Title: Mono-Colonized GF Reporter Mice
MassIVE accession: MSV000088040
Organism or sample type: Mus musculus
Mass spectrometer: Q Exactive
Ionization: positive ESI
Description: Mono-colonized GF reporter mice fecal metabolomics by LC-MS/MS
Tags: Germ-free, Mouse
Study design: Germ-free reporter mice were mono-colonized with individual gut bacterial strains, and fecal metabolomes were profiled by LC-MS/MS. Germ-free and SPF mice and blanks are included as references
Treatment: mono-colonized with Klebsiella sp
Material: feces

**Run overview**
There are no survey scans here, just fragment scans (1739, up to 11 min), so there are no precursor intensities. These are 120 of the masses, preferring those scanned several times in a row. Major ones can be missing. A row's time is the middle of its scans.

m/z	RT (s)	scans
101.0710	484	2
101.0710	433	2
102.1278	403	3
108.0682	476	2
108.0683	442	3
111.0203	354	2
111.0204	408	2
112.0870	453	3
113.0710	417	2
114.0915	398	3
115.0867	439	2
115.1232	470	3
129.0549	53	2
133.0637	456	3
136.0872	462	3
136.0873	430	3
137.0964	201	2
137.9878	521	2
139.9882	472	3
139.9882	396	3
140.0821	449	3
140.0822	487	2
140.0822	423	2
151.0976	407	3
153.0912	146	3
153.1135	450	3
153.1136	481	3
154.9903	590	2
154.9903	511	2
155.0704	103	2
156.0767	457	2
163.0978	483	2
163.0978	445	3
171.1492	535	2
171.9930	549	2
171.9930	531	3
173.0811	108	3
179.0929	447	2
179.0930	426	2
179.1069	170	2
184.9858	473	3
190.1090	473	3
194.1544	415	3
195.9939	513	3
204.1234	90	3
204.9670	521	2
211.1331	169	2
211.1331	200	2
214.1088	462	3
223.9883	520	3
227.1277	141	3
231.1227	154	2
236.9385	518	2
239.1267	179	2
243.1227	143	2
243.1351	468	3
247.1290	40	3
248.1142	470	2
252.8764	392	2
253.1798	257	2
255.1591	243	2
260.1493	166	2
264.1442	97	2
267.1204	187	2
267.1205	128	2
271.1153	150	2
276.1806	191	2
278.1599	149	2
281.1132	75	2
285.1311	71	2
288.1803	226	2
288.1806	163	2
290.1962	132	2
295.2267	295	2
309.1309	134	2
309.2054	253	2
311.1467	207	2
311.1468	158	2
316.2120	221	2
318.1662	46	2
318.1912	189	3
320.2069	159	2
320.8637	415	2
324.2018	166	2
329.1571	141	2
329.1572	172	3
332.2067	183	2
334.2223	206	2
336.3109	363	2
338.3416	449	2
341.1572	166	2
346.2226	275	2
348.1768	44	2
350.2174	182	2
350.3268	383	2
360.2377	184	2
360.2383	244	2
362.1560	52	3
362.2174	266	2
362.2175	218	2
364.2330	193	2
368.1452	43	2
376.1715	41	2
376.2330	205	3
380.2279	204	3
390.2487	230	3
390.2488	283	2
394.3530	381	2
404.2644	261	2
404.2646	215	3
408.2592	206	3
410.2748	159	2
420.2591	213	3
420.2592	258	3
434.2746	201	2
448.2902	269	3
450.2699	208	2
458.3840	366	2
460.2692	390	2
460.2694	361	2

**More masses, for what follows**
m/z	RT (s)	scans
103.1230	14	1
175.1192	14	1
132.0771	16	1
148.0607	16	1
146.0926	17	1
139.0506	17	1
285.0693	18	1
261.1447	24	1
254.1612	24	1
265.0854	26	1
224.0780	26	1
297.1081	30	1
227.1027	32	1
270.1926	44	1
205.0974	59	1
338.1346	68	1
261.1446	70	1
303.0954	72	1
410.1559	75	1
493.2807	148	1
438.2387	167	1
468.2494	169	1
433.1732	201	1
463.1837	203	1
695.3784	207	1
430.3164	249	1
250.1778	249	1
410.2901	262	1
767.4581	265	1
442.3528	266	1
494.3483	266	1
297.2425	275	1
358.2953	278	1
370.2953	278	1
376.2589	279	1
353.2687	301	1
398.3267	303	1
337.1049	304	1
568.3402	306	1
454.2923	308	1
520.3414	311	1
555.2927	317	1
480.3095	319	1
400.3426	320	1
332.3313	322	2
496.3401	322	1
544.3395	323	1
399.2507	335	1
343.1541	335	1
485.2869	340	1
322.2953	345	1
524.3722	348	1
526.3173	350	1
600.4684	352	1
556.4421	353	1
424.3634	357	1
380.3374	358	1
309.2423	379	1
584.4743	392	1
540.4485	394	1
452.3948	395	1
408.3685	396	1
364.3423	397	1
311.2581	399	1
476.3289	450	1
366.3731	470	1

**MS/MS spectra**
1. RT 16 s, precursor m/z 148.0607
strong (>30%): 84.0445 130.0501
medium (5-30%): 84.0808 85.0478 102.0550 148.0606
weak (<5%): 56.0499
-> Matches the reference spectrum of glutamic acid. Formula C5H9NO4, ion [M+H]+, structure NC(CCC(=O)O)C(=O)O. Compound class: Organic acids and derivatives > Carboxylic acids and derivatives.
Peak formulas, by exact mass:
  m/z 148.0606 precursor
  m/z 130.0501 C5H8NO3+ loss of H2O
  m/z 102.0550 C4H8NO2+ loss of CH2O2
  m/z 84.0445 C4H6NO+ loss of CH2O2 + H2O
  m/z 56.0499 C3H6N+ loss of C2H4O4

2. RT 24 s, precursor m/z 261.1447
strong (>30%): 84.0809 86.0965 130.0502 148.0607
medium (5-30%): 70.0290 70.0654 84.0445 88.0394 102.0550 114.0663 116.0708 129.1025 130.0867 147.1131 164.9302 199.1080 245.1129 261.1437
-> [M+H]+ of C11H20N2O5. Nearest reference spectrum Leu-Glu, CC(C)CC(N)C(=O)NC(CCC(=O)O)C(=O)O; the fit is partial, so an isomer is as likely. Belongs to Organic acids and derivatives / Carboxylic acids and derivatives.
Peak formulas, by exact mass:
  m/z 261.1437 precursor
  m/z 148.0607 C5H10NO4+ loss of C6H11NO
  m/z 147.1131 C6H15N2O2+ loss of C5H6O3
  m/z 130.0867 C6H12NO2+ loss of C5H9NO3
  m/z 130.0502 C5H8NO3+ loss of C6H13NO2
  m/z 129.1025 C6H13N2O+ loss of C5H8O4
  m/z 116.0708 C5H10NO2+ loss of C6H11NO3
  m/z 102.0550 C4H8NO2+ loss of C7H13NO3
  m/z 86.0965 C5H12N+ loss of C6H9NO5
  m/z 84.0809 C5H10N+ loss of C6H11NO5
  m/z 84.0445 C4H6NO+ loss of C7H15NO4
  m/z 70.0654 C4H8N+ loss of C7H13NO5

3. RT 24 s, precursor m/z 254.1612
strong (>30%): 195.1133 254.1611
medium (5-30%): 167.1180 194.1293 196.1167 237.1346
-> Tentatively Verpacamide A, NC(N)=NCCCC1NC(=O)C2CCCN2C1=O or a related isomer (C11H19N5O2, [M+H]+). Class: Carboxylic acids and derivatives.
Peak formulas, by exact mass:
  m/z 254.1611 precursor
  m/z 237.1346 C11H17N4O2+ loss of NH3
  m/z 195.1133 C10H15N2O2+ loss of CH5N3
  m/z 194.1293 C10H16N3O+ loss of CH4N2O
  m/z 167.1180 C9H15N2O+ loss of C2H5N3O

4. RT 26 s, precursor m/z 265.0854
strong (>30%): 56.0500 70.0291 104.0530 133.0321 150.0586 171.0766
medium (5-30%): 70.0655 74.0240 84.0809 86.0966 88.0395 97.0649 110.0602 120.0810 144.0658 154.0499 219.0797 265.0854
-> [M+H]+ of C9H16N2O5S, probably CSCCC(NC(=O)CC(N)C(=O)O)C(=O)O.
Candidates for C9H16N2O5S [M+H]+, with the chance of each:
  CSCCC(NC(=O)CC(N)C(=O)O)C(=O)O: 78%
  other: 22%
Peak formulas, by exact mass:
  m/z 265.0854 precursor
  m/z 219.0797 C8H15N2O3S+ loss of CH2O2
  m/z 171.0766 C7H11N2O3+ loss of C2H6O2S
  m/z 154.0499 C7H8NO3+
  m/z 150.0586 C5H12NO2S+ (piece *NC(CCSC)C(=O)O)
  m/z 144.0658 C6H10NO3+ loss of C3H7NO2S
  m/z 133.0321 C5H9O2S+ (piece *C(CCSC)C(=O)O)
  m/z 120.0810 C8H10N+
  m/z 110.0602 C6H8NO+ loss of C3H9NO4S
  m/z 104.0530 C4H10NS+ loss of C5H7NO5
  m/z 97.0649 C6H9O+ loss of C3H8N2O4S
  m/z 88.0395 C3H6NO2+ loss of C6H11NO3S
  m/z 86.0966 C5H12N+ loss of C4H5NO5S
  m/z 84.0809 C5H10N+ loss of C4H7NO5S
  m/z 74.0240 C2H4NO2+ loss of C7H13NO3S
  m/z 70.0655 C4H8N+ loss of C5H9NO5S
  m/z 70.0291 C3H4NO+ loss of C6H13NO4S
  m/z 56.0500 C3H6N+

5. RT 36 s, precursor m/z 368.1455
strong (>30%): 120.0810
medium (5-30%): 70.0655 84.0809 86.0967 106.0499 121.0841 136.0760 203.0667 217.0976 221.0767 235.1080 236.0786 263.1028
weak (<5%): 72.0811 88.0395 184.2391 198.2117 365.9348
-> Likely Phe-Asp-Ser, NC(Cc1ccccc1)C(=O)NC(CC(=O)O)C(=O)NC(CO)C(=O)O or a close isomer (C16H21N3O7, [M+H]+). Class: Polypeptides.
Peak formulas, by exact mass:
  m/z 263.1028 C13H15N2O4+ loss of C3H7NO3
  m/z 235.1080 C12H15N2O3+ loss of C4H7NO4
  m/z 221.0767 C7H13N2O6+ loss of C9H9NO
  m/z 217.0976 C12H13N2O2+ loss of C4H9NO5
  m/z 203.0667 C7H11N2O5+ loss of C9H11NO2
  m/z 136.0760 C8H10NO+
  m/z 120.0810 C8H10N+
  m/z 106.0499 C3H8NO3+
  m/z 88.0395 C3H6NO2+
  m/z 86.0967 C5H12N+
  m/z 84.0809 C5H10N+
  m/z 72.0811 C4H10N+
  m/z 70.0655 C4H8N+

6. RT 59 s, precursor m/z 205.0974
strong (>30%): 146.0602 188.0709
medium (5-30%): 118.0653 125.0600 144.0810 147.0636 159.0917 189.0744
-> Neutral formula C11H12N2O2 ([M+H]+); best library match Tryptophan, SMILES OC(=O)C(N)Cc1c[nH]c2ccccc12. Ambiguous: O=C(O)CNCc1c[nH]c2ccccc12 fits too. Class: Organoheterocyclic compounds / Indoles and derivatives.
Peak formulas, by exact mass:
  m/z 188.0709 C11H10NO2+ loss of NH3
  m/z 159.0917 C10H11N2+ loss of CH2O2
  m/z 146.0602 C9H8NO+ loss of C2H5NO
  m/z 144.0810 C10H10N+ loss of CH3NO2
  m/z 118.0653 C8H8N+ loss of C3H5NO2

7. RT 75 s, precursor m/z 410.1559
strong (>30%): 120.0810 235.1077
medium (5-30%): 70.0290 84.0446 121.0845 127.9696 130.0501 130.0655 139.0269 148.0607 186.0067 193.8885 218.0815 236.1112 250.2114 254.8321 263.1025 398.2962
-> Tentatively Asp-Phe-Glu, NC(CC(=O)O)C(=O)NC(Cc1ccccc1)C(=O)NC(CCC(=O)O)C(=O)O or a related isomer (C18H23N3O8, [M+H]+).
Peak formulas, by exact mass:
  m/z 263.1025 C13H15N2O4+ loss of C5H9NO4
  m/z 235.1077 C12H15N2O3+ loss of C6H9NO5
  m/z 218.0815 C12H12NO3+ loss of C6H12N2O5
  m/z 148.0607 C5H10NO4+
  m/z 130.0655 C9H8N+
  m/z 130.0501 C5H8NO3+
  m/z 120.0810 C8H10N+
  m/z 84.0446 C4H6NO+
  m/z 70.0290 C3H4NO+

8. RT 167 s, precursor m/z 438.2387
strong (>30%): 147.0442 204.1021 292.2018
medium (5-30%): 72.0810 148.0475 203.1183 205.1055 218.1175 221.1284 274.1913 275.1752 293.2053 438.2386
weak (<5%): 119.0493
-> Neutral formula C25H31N3O4 ([M+H]+); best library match Dicoumaroyl Spermidine, SMILES O=C(C=Cc1ccc(O)cc1)NCCCCNCCCNC(=O)C=Cc1ccc(O)cc1. (Benzene and substituted derivatives).
Peak formulas, by exact mass:
  m/z 438.2386 precursor
  m/z 292.2018 C16H26N3O2+ loss of C9H6O2
  m/z 275.1752 C16H23N2O2+ loss of C9H9NO2
  m/z 274.1913 C16H24N3O+ loss of C9H8O3
  m/z 221.1284 C12H17N2O2+ (piece *NCCCNC(=O)C=Cc1ccc(O)cc1)
  m/z 204.1021 C12H14NO2+ (piece *CCCNC(=O)C=Cc1ccc(O)cc1)
  m/z 203.1183 C12H15N2O+
  m/z 147.0442 C9H7O2+ coumaroyl acylium
  m/z 119.0493 C8H7O+ (piece *C=Cc1ccc(O)cc1)
  m/z 72.0810 C4H10N+

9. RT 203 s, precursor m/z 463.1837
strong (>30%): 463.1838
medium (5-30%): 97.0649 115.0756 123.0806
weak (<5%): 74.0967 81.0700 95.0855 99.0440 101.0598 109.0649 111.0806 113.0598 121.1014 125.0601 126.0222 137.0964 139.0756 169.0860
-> [M+Na]+ of C24H28N2O6; best candidate, uncertain: Diferuloyl putrescine, COc1cc(C=CC(=O)NCCCCNC(=O)C=Cc2ccc(O)c(OC)c2)ccc1O. This ion alone may not settle the call.
Peak formulas, by exact mass:
  m/z 463.1838 precursor
  m/z 169.0860 C9H13O3+
  m/z 139.0756 C8H11O2+
  m/z 137.0964 C9H13O+
  m/z 125.0601 C7H9O2+
  m/z 121.1014 C9H13+
  m/z 115.0756 C6H11O2+
  m/z 113.0598 C6H9O2+
  m/z 111.0806 C7H11O+
  m/z 109.0649 C7H9O+
  m/z 101.0598 C5H9O2+
  m/z 99.0440 C5H7O2+
  m/z 97.0649 C6H9O+
  m/z 95.0855 C7H11+
  m/z 81.0700 C6H9+
  m/z 74.0967 C4H12N+

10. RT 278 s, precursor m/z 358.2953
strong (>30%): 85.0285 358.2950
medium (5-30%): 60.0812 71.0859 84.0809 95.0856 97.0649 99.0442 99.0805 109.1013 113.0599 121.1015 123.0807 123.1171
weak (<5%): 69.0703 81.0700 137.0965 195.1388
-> Lipid: CAR 13:0 (C20H39NO4, [M+H]+).
Peak formulas, by exact mass:
  m/z 358.2950 precursor
  m/z 195.1388 C12H19O2+
  m/z 137.0965 C9H13O+
  m/z 123.1171 C9H15+
  m/z 121.1015 C9H13+
  m/z 113.0599 C6H9O2+
  m/z 109.1013 C8H13+
  m/z 99.0805 C6H11O+
  m/z 99.0442 C5H7O2+
  m/z 97.0649 C6H9O+
  m/z 95.0856 C7H11+
  m/z 85.0285 C4H5O2+
  m/z 84.0809 C5H10N+
  m/z 81.0700 C6H9+
  m/z 71.0859 C5H11+
  m/z 69.0703 C5H9+
  m/z 60.0812 C3H10N+

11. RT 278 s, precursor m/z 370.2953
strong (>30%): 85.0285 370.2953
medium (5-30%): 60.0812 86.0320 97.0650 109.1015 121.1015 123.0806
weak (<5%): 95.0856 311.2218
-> Level 3: CAR 14:1 | C21H39NO4 | [M+H]+.
Peak formulas, by exact mass:
  m/z 370.2953 precursor
  m/z 311.2218 C18H31O4+ loss of C3H9N
  m/z 121.1015 C9H13+
  m/z 109.1015 C8H13+
  m/z 97.0650 C6H9O+
  m/z 95.0856 C7H11+
  m/z 85.0285 C4H5O2+
  m/z 60.0812 C3H10N+

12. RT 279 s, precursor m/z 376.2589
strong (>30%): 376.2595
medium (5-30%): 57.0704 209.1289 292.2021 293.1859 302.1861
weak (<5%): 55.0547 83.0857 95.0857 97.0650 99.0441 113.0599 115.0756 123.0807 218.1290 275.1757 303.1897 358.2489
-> [M+H]+ of C21H33N3O3; best candidate, uncertain: CC(C)(C)C(=O)Nc1cc(NC(=O)C(C)(C)C)cc(NC(=O)C(C)(C)C)c1.
Candidates for C21H33N3O3 [M+H]+, with the chance of each:
  CC(C)(C)C(=O)Nc1cc(NC(=O)C(C)(C)C)cc(NC(=O)C(C)(C)C)c1: 58%
  CC(C)(C)C(=O)Nc1cccc(NC(=O)C(C)(C)C)c1NC(=O)C(C)(C)C: 4%
  other: 38%
Peak formulas, by exact mass:
  m/z 376.2595 precursor
  m/z 358.2489 C21H32N3O2+ loss of H2O
  m/z 302.1861 C17H24N3O2+ loss of C4H10O
  m/z 293.1859 C16H25N2O3+ loss of C5H9N
  m/z 292.2021 C16H26N3O2+ loss of C5H8O
  m/z 275.1757 C16H23N2O2+ loss of C5H11NO
  m/z 218.1290 C12H16N3O+ loss of C9H18O2
  m/z 209.1289 C11H17N2O2+ loss of C10H17NO
  m/z 115.0756 C6H11O2+
  m/z 113.0599 C6H9O2+
  m/z 99.0441 C5H7O2+
  m/z 97.0650 C6H9O+
  m/z 95.0857 C7H11+
  m/z 83.0857 C6H11+
  m/z 57.0704 C4H9+
  m/z 55.0547 C4H7+

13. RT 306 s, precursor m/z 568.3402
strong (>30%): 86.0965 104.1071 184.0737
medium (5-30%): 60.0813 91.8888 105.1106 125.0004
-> Lipid: LPC 22:6 (C30H50NO7P, [M+H]+).
Peak formulas, by exact mass:
  m/z 184.0737 C5H15NO4P+
  m/z 125.0004 C2H6O4P+
  m/z 104.1071 C5H14NO+
  m/z 86.0965 C5H12N+
  m/z 60.0813 C3H10N+

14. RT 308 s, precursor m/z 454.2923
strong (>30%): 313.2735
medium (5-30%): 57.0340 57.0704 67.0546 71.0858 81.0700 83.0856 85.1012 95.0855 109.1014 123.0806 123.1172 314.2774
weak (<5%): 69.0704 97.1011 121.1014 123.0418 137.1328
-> Lipid: LPE 16:0 (C21H44NO7P, [M+H]+).
Peak formulas, by exact mass:
  m/z 313.2735 C19H37O3+ loss of C2H8NO4P
  m/z 137.1328 C10H17+
  m/z 123.1172 C9H15+
  m/z 121.1014 C9H13+
  m/z 109.1014 C8H13+
  m/z 97.1011 C7H13+
  m/z 95.0855 C7H11+
  m/z 85.1012 C6H13+
  m/z 83.0856 C6H11+
  m/z 81.0700 C6H9+
  m/z 71.0858 C5H11+
  m/z 69.0704 C5H9+
  m/z 67.0546 C5H7+
  m/z 57.0704 C4H9+
  m/z 57.0340 C3H5O+

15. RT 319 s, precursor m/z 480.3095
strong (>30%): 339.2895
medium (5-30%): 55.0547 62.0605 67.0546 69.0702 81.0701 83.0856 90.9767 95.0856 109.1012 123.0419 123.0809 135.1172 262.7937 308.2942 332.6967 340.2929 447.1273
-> [M+H]+ of LPE 18:1, C23H46NO7P (rule-based lipid annotation).
Peak formulas, by exact mass:
  m/z 339.2895 C21H39O3+ loss of C2H8NO4P
  m/z 308.2942 C20H38NO+ loss of C3H9O6P
  m/z 135.1172 C10H15+
  m/z 109.1012 C8H13+
  m/z 95.0856 C7H11+
  m/z 83.0856 C6H11+
  m/z 81.0701 C6H9+
  m/z 69.0702 C5H9+
  m/z 67.0546 C5H7+
  m/z 62.0605 C2H8NO+
  m/z 55.0547 C4H7+

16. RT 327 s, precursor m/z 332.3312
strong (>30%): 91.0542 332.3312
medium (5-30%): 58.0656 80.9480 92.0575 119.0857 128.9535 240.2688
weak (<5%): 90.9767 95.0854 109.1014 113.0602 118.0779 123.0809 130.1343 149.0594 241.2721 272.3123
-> Benzyl-dimethyl-tetradecylammonium, CCCCCCCCCCCCCC[N+](C)(C)Cc1ccccc1 or a close isomer (C23H42N, [M]+). Class: Benzene and substituted derivatives.
Peak formulas, by exact mass:
  m/z 332.3312 precursor
  m/z 240.2688 C16H34N+ loss of C7H8
  m/z 119.0857 C9H11+
  m/z 109.1014 C8H13+
  m/z 95.0854 C7H11+
  m/z 91.0542 C7H7+
  m/z 58.0656 C3H8N+

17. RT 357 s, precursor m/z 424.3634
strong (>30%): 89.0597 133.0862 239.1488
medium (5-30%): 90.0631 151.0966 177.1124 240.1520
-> Likely Laureth-5, CCCCCCCCCCCCOCCOCCOCCOCCOCCO or a close isomer (C22H46O6, [M+NH4]+). Class: Organooxygen compounds.
Candidates for C22H46O6 [M+NH4]+, with the chance of each:
  Laureth-5, CCCCCCCCCCCCOCCOCCOCCOCCOCCO: 49%
  CCCCCCCCCCC(C)OCCOCCOCCOCCOCCO: 17%
  CCCCCCCCCC(CC)OCCOCCOCCOCCOCCO: 9%
  CCCCCCCC(CCCC)OCCOCCOCCOCCOCCO: 4%
  other: 21%
Peak formulas, by exact mass:
  m/z 239.1488 C10H23O6+ loss of C12H27N
  m/z 151.0966 C6H15O4+

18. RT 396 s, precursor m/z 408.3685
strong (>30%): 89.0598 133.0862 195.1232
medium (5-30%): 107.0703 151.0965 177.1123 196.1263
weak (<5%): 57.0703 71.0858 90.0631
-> Tentatively 2-[2-[2-(2-tetradecoxyethoxy)ethoxy]ethoxy]ethanol, CCCCCCCCCCCCCCOCCOCCOCCOCCO or a related isomer (C22H46O5, [M+NH4]+). Class: Organooxygen compounds.
Peak formulas, by exact mass:
  m/z 195.1232 C8H19O5+
  m/z 151.0965 C6H15O4+
  m/z 107.0703 C4H11O3+
  m/z 71.0858 C5H11+
  m/z 57.0703 C4H9+

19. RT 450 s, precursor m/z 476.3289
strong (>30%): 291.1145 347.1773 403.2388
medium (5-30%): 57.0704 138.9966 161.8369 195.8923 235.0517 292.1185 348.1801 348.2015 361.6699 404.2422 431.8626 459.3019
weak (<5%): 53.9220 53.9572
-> [M+NH4]+ of C28H43O3P; best candidate, uncertain: bis(2,4-ditert-butylphenyl) hydrogen phosphite, CC(C)(C)c1ccc(OP(O)Oc2ccc(C(C)(C)C)cc2C(C)(C)C)c(C(C)(C)C)c1. Class: Benzene and substituted derivatives.
Candidates for C28H43O3P [M+NH4]+, with the chance of each:
  bis(2,4-ditert-butylphenyl) hydrogen phosphite, CC(C)(C)c1ccc(OP(O)Oc2ccc(C(C)(C)C)cc2C(C)(C)C)c(C(C)(C)C)c1: 58%
  other: 42%
Peak formulas, by exact mass:
  m/z 459.3019 C28H44O3P+ loss of NH3
  m/z 403.2388 C24H36O3P+ loss of C4H11N
  m/z 347.1773 C20H28O3P+ loss of C8H19N
  m/z 291.1145 C16H20O3P+ loss of C12H27N
  m/z 235.0517 C12H12O3P+
  m/z 57.0704 C4H9+

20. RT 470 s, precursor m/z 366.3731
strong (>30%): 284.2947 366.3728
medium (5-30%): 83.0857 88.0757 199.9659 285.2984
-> Likely N-cyclohexyloctadecanamide, CCCCCCCCCCCCCCCCCC(=O)NC1CCCCC1 or a close isomer (C24H47NO, [M+H]+). Class: Fatty Acyls.
Peak formulas, by exact mass:
  m/z 366.3728 precursor
  m/z 284.2947 C18H38NO+ loss of C6H10
  m/z 88.0757 C4H10NO+
  m/z 83.0857 C6H11+

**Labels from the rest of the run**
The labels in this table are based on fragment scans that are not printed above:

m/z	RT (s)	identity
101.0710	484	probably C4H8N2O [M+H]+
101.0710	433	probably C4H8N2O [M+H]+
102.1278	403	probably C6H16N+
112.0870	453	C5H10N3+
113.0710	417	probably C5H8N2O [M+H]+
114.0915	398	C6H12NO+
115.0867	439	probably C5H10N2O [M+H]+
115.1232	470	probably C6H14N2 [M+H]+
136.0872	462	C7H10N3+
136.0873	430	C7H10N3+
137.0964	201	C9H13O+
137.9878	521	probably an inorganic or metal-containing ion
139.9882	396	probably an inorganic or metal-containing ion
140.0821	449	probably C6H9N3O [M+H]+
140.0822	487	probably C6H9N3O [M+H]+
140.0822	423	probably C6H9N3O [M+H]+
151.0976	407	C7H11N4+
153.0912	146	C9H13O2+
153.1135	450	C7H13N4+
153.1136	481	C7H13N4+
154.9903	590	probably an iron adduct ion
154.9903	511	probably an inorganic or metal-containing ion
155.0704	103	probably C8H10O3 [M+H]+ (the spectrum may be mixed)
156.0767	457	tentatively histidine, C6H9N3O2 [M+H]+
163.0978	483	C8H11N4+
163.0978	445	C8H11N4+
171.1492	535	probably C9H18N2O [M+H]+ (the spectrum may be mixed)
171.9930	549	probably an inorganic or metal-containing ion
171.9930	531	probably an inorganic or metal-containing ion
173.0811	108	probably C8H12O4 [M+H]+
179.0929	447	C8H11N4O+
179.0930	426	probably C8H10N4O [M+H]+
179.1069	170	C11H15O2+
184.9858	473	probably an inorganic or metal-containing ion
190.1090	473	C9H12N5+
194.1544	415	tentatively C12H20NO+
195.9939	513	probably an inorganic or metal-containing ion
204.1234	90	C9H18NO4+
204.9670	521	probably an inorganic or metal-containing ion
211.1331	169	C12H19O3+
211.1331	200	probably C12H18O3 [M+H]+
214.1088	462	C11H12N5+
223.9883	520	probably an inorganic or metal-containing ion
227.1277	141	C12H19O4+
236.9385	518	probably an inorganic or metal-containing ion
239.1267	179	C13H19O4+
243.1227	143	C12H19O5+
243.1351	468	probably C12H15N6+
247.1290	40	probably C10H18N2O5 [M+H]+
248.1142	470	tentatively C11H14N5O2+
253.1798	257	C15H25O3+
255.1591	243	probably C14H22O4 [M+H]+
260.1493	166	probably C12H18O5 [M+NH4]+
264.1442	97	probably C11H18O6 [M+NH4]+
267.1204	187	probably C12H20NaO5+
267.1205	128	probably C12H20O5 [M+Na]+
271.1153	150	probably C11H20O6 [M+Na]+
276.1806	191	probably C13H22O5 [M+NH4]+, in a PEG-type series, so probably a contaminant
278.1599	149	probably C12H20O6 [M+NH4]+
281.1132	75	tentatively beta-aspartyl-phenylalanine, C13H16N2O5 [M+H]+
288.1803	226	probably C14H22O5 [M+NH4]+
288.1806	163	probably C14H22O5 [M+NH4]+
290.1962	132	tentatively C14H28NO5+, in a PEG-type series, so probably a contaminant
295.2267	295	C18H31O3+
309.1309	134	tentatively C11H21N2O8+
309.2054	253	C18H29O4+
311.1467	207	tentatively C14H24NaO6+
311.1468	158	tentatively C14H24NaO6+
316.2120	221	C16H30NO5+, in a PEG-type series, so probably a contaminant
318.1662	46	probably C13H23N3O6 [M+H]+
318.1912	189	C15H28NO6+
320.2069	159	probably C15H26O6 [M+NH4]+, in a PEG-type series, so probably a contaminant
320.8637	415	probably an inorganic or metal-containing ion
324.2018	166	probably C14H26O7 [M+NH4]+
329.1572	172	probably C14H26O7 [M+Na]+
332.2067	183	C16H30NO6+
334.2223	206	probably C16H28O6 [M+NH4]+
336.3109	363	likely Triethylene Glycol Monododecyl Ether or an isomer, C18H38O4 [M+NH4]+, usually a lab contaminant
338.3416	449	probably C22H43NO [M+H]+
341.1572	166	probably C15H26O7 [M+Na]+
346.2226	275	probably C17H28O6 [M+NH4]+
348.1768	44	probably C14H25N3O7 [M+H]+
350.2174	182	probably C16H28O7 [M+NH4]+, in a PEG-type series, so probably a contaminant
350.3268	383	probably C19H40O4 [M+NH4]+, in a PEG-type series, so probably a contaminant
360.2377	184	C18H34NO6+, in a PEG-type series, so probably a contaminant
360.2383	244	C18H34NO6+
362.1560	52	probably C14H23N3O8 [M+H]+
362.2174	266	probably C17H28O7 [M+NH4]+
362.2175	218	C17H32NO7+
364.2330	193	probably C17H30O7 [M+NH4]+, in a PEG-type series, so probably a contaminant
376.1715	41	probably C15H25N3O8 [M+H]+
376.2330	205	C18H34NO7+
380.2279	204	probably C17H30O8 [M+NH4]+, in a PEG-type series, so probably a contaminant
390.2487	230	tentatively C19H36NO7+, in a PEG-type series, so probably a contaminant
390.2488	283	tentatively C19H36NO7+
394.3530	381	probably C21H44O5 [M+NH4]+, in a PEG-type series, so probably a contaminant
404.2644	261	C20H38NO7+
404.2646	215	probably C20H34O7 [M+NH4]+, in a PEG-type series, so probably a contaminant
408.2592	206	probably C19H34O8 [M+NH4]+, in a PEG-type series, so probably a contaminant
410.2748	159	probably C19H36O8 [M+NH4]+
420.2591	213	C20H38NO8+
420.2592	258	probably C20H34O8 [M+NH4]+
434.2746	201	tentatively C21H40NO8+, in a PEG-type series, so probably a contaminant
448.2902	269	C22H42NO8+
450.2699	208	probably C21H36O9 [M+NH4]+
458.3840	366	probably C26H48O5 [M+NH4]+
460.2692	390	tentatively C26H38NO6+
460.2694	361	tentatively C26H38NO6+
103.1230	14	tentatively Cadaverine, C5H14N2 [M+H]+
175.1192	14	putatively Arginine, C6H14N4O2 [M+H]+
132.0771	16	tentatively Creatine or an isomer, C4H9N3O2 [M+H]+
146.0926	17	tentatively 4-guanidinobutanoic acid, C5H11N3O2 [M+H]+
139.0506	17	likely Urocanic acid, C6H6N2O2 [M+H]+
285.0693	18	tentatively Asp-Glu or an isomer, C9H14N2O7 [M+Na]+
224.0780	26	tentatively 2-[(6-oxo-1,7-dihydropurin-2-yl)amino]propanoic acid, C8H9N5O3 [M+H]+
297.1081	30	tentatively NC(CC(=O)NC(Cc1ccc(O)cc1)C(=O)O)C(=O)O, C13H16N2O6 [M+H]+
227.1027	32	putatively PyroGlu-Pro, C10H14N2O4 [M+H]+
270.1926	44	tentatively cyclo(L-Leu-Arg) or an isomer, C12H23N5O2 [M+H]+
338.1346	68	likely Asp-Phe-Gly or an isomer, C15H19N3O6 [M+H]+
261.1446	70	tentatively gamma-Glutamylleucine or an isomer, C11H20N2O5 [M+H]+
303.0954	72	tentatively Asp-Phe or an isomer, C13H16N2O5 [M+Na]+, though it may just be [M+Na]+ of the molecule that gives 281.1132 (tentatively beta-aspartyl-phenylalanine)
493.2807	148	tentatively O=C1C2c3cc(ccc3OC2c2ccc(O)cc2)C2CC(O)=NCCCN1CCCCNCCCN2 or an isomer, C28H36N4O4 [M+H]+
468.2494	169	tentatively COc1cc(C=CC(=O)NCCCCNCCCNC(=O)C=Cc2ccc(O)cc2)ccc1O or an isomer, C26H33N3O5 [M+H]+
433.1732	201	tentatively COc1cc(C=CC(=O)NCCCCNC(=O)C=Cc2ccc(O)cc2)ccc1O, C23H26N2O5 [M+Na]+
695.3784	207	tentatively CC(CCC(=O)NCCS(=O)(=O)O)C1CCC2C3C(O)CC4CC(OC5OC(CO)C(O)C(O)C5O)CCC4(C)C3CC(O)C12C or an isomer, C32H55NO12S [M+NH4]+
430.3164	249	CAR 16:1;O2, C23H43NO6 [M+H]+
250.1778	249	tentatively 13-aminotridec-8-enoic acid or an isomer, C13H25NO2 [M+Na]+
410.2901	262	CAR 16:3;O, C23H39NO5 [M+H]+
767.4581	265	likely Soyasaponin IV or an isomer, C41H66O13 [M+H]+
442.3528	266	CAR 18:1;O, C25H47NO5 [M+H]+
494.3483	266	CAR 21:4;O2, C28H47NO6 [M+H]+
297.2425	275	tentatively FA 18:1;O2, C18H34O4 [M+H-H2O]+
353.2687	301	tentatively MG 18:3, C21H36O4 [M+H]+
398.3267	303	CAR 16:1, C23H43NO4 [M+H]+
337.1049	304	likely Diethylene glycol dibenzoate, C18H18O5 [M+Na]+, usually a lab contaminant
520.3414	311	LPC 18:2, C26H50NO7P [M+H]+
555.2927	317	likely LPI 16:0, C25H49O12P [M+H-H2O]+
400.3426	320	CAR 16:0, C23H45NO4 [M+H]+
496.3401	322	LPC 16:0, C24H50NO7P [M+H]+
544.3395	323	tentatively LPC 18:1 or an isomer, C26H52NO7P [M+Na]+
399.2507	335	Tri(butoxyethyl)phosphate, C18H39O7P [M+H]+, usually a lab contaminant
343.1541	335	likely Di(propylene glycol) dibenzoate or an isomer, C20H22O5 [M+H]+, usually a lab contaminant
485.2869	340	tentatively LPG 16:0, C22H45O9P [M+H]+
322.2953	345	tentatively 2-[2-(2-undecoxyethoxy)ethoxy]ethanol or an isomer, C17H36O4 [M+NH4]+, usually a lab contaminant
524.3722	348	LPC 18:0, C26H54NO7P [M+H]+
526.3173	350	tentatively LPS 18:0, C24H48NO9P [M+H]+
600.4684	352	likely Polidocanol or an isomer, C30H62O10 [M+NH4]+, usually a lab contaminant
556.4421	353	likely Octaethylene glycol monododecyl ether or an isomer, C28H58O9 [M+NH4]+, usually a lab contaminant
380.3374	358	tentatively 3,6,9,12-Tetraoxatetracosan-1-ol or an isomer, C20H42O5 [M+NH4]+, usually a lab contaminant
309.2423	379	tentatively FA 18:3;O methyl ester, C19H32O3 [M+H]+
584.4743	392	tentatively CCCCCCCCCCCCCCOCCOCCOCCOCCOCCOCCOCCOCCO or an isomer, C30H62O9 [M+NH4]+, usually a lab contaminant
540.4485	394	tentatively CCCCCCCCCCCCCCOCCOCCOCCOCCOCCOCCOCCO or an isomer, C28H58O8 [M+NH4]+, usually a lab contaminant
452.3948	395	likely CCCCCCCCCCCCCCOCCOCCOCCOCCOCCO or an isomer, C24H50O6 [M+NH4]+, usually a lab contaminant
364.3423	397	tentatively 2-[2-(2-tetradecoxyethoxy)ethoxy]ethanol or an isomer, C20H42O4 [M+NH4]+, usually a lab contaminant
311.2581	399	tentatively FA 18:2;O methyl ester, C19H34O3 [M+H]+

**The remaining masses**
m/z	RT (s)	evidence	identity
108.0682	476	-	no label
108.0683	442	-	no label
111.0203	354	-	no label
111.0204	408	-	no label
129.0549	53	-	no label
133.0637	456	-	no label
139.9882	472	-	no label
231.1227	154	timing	probably [M+H-H2O]+ of the molecule that gives 271.1153 (C11H20O6)
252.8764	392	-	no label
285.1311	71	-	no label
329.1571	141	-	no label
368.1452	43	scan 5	likely Phe-Asp-Ser or an isomer, C16H21N3O7 [M+H]+
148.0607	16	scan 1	putatively glutamic acid, C5H9NO4 [M+H]+
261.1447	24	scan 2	tentatively Leu-Glu or an isomer, C11H20N2O5 [M+H]+
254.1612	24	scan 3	tentatively Verpacamide A or an isomer, C11H19N5O2 [M+H]+
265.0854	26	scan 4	likely CSCCC(NC(=O)CC(N)C(=O)O)C(=O)O, C9H16N2O5S [M+H]+
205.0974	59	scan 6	putatively Tryptophan or an isomer, C11H12N2O2 [M+H]+
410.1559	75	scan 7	tentatively Asp-Phe-Glu or an isomer, C18H23N3O8 [M+H]+
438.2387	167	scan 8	putatively Dicoumaroyl Spermidine, C25H31N3O4 [M+H]+
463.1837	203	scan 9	tentatively Diferuloyl putrescine, C24H28N2O6 [M+Na]+
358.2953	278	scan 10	CAR 13:0, C20H39NO4 [M+H]+
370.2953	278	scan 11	CAR 14:1, C21H39NO4 [M+H]+
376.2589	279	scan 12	tentatively CC(C)(C)C(=O)Nc1cc(NC(=O)C(C)(C)C)cc(NC(=O)C(C)(C)C)c1, C21H33N3O3 [M+H]+, usually a lab contaminant
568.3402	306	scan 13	LPC 22:6, C30H50NO7P [M+H]+
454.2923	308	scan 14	LPE 16:0, C21H44NO7P [M+H]+
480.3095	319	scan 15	LPE 18:1, C23H46NO7P [M+H]+
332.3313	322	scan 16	Benzyl-dimethyl-tetradecylammonium or an isomer, C23H42N [M]+, usually a lab contaminant
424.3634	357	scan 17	likely Laureth-5 or an isomer, C22H46O6 [M+NH4]+, usually a lab contaminant
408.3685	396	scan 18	tentatively 2-[2-[2-(2-tetradecoxyethoxy)ethoxy]ethoxy]ethanol or an isomer, C22H46O5 [M+NH4]+, usually a lab contaminant
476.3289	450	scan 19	tentatively bis(2,4-ditert-butylphenyl) hydrogen phosphite, C28H43O3P [M+NH4]+, usually a lab contaminant
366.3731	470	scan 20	likely N-cyclohexyloctadecanamide or an isomer, C24H47NO [M+H]+, usually a lab contaminant

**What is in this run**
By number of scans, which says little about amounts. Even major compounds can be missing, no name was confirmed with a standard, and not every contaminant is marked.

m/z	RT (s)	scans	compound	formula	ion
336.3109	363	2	likely Triethylene Glycol Monododecyl Ether or an isomer, usually a lab contaminant	C18H38O4	[M+NH4]+
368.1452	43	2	likely Phe-Asp-Ser or an isomer	C16H21N3O7	[M+H]+
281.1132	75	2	tentatively beta-aspartyl-phenylalanine	C13H16N2O5	[M+H]+
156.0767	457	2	tentatively histidine	C6H9N3O2	[M+H]+
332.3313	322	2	Benzyl-dimethyl-tetradecylammonium or an isomer, usually a lab contaminant	C23H42N	[M]+
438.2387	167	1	putatively Dicoumaroyl Spermidine	C25H31N3O4	[M+H]+
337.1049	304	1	likely Diethylene glycol dibenzoate, usually a lab contaminant	C18H18O5	[M+Na]+
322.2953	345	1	tentatively 2-[2-(2-undecoxyethoxy)ethoxy]ethanol or an isomer, usually a lab contaminant	C17H36O4	[M+NH4]+
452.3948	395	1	likely CCCCCCCCCCCCCCOCCOCCOCCOCCOCCO or an isomer, usually a lab contaminant	C24H50O6	[M+NH4]+
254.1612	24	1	tentatively Verpacamide A or an isomer	C11H19N5O2	[M+H]+
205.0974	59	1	putatively Tryptophan or an isomer	C11H12N2O2	[M+H]+
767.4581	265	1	likely Soyasaponin IV or an isomer	C41H66O13	[M+H]+
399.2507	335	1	Tri(butoxyethyl)phosphate, usually a lab contaminant	C18H39O7P	[M+H]+
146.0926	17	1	tentatively 4-guanidinobutanoic acid	C5H11N3O2	[M+H]+
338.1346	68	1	likely Asp-Phe-Gly or an isomer	C15H19N3O6	[M+H]+
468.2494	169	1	tentatively COc1cc(C=CC(=O)NCCCCNCCCNC(=O)C=Cc2ccc(O)cc2)ccc1O or an isomer	C26H33N3O5	[M+H]+
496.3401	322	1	LPC 16:0	C24H50NO7P	[M+H]+
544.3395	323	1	tentatively LPC 18:1 or an isomer	C26H52NO7P	[M+Na]+
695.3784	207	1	tentatively CC(CCC(=O)NCCS(=O)(=O)O)C1CCC2C3C(O)CC4CC(OC5OC(CO)C(O)C(O)C5O)CCC4(C)C3CC(O)C12C or an isomer	C32H55NO12S	[M+NH4]+
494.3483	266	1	CAR 21:4;O2	C28H47NO6	[M+H]+
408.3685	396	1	tentatively 2-[2-[2-(2-tetradecoxyethoxy)ethoxy]ethoxy]ethanol or an isomer, usually a lab contaminant	C22H46O5	[M+NH4]+
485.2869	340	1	tentatively LPG 16:0	C22H45O9P	[M+H]+
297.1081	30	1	tentatively NC(CC(=O)NC(Cc1ccc(O)cc1)C(=O)O)C(=O)O	C13H16N2O6	[M+H]+
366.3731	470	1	likely N-cyclohexyloctadecanamide or an isomer, usually a lab contaminant	C24H47NO	[M+H]+
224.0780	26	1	tentatively 2-[(6-oxo-1,7-dihydropurin-2-yl)amino]propanoic acid	C8H9N5O3	[M+H]+
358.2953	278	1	CAR 13:0	C20H39NO4	[M+H]+
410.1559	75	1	tentatively Asp-Phe-Glu or an isomer	C18H23N3O8	[M+H]+
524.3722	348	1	LPC 18:0	C26H54NO7P	[M+H]+
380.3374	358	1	tentatively 3,6,9,12-Tetraoxatetracosan-1-ol or an isomer, usually a lab contaminant	C20H42O5	[M+NH4]+
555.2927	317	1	likely LPI 16:0	C25H49O12P	[M+H-H2O]+
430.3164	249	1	CAR 16:1;O2	C23H43NO6	[M+H]+
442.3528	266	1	CAR 18:1;O	C25H47NO5	[M+H]+
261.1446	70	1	tentatively gamma-Glutamylleucine or an isomer	C11H20N2O5	[M+H]+
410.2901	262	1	CAR 16:3;O	C23H39NO5	[M+H]+
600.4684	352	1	likely Polidocanol or an isomer, usually a lab contaminant	C30H62O10	[M+NH4]+
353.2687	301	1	tentatively MG 18:3	C21H36O4	[M+H]+
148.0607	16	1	putatively glutamic acid	C5H9NO4	[M+H]+
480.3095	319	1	LPE 18:1	C23H46NO7P	[M+H]+
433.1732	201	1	tentatively COc1cc(C=CC(=O)NCCCCNC(=O)C=Cc2ccc(O)cc2)ccc1O	C23H26N2O5	[M+Na]+
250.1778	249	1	tentatively 13-aminotridec-8-enoic acid or an isomer	C13H25NO2	[M+Na]+
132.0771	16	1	tentatively Creatine or an isomer	C4H9N3O2	[M+H]+
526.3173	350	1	tentatively LPS 18:0	C24H48NO9P	[M+H]+
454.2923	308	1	LPE 16:0	C21H44NO7P	[M+H]+
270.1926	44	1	tentatively cyclo(L-Leu-Arg) or an isomer	C12H23N5O2	[M+H]+
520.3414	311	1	LPC 18:2	C26H50NO7P	[M+H]+
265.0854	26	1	likely CSCCC(NC(=O)CC(N)C(=O)O)C(=O)O	C9H16N2O5S	[M+H]+
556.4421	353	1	likely Octaethylene glycol monododecyl ether or an isomer, usually a lab contaminant	C28H58O9	[M+NH4]+
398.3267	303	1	CAR 16:1	C23H43NO4	[M+H]+
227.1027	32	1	putatively PyroGlu-Pro	C10H14N2O4	[M+H]+
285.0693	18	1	tentatively Asp-Glu or an isomer	C9H14N2O7	[M+Na]+
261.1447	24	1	tentatively Leu-Glu or an isomer	C11H20N2O5	[M+H]+
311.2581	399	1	tentatively FA 18:2;O methyl ester	C19H34O3	[M+H]+
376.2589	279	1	tentatively CC(C)(C)C(=O)Nc1cc(NC(=O)C(C)(C)C)cc(NC(=O)C(C)(C)C)c1, usually a lab contaminant	C21H33N3O3	[M+H]+
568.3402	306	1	LPC 22:6	C30H50NO7P	[M+H]+
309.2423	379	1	tentatively FA 18:3;O methyl ester	C19H32O3	[M+H]+
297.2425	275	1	tentatively FA 18:1;O2	C18H34O4	[M+H-H2O]+
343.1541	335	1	likely Di(propylene glycol) dibenzoate or an isomer, usually a lab contaminant	C20H22O5	[M+H]+
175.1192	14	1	putatively Arginine	C6H14N4O2	[M+H]+
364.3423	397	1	tentatively 2-[2-(2-tetradecoxyethoxy)ethoxy]ethanol or an isomer, usually a lab contaminant	C20H42O4	[M+NH4]+
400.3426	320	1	CAR 16:0	C23H45NO4	[M+H]+
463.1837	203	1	tentatively Diferuloyl putrescine	C24H28N2O6	[M+Na]+
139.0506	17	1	likely Urocanic acid	C6H6N2O2	[M+H]+
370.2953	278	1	CAR 14:1	C21H39NO4	[M+H]+
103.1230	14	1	tentatively Cadaverine	C5H14N2	[M+H]+
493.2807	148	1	tentatively O=C1C2c3cc(ccc3OC2c2ccc(O)cc2)C2CC(O)=NCCCN1CCCCNCCCN2 or an isomer	C28H36N4O4	[M+H]+
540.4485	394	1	tentatively CCCCCCCCCCCCCCOCCOCCOCCOCCOCCOCCOCCO or an isomer, usually a lab contaminant	C28H58O8	[M+NH4]+
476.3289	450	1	tentatively bis(2,4-ditert-butylphenyl) hydrogen phosphite, usually a lab contaminant	C28H43O3P	[M+NH4]+
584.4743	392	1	tentatively CCCCCCCCCCCCCCOCCOCCOCCOCCOCCOCCOCCOCCO or an isomer, usually a lab contaminant	C30H62O9	[M+NH4]+
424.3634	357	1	likely Laureth-5 or an isomer, usually a lab contaminant	C22H46O6	[M+NH4]+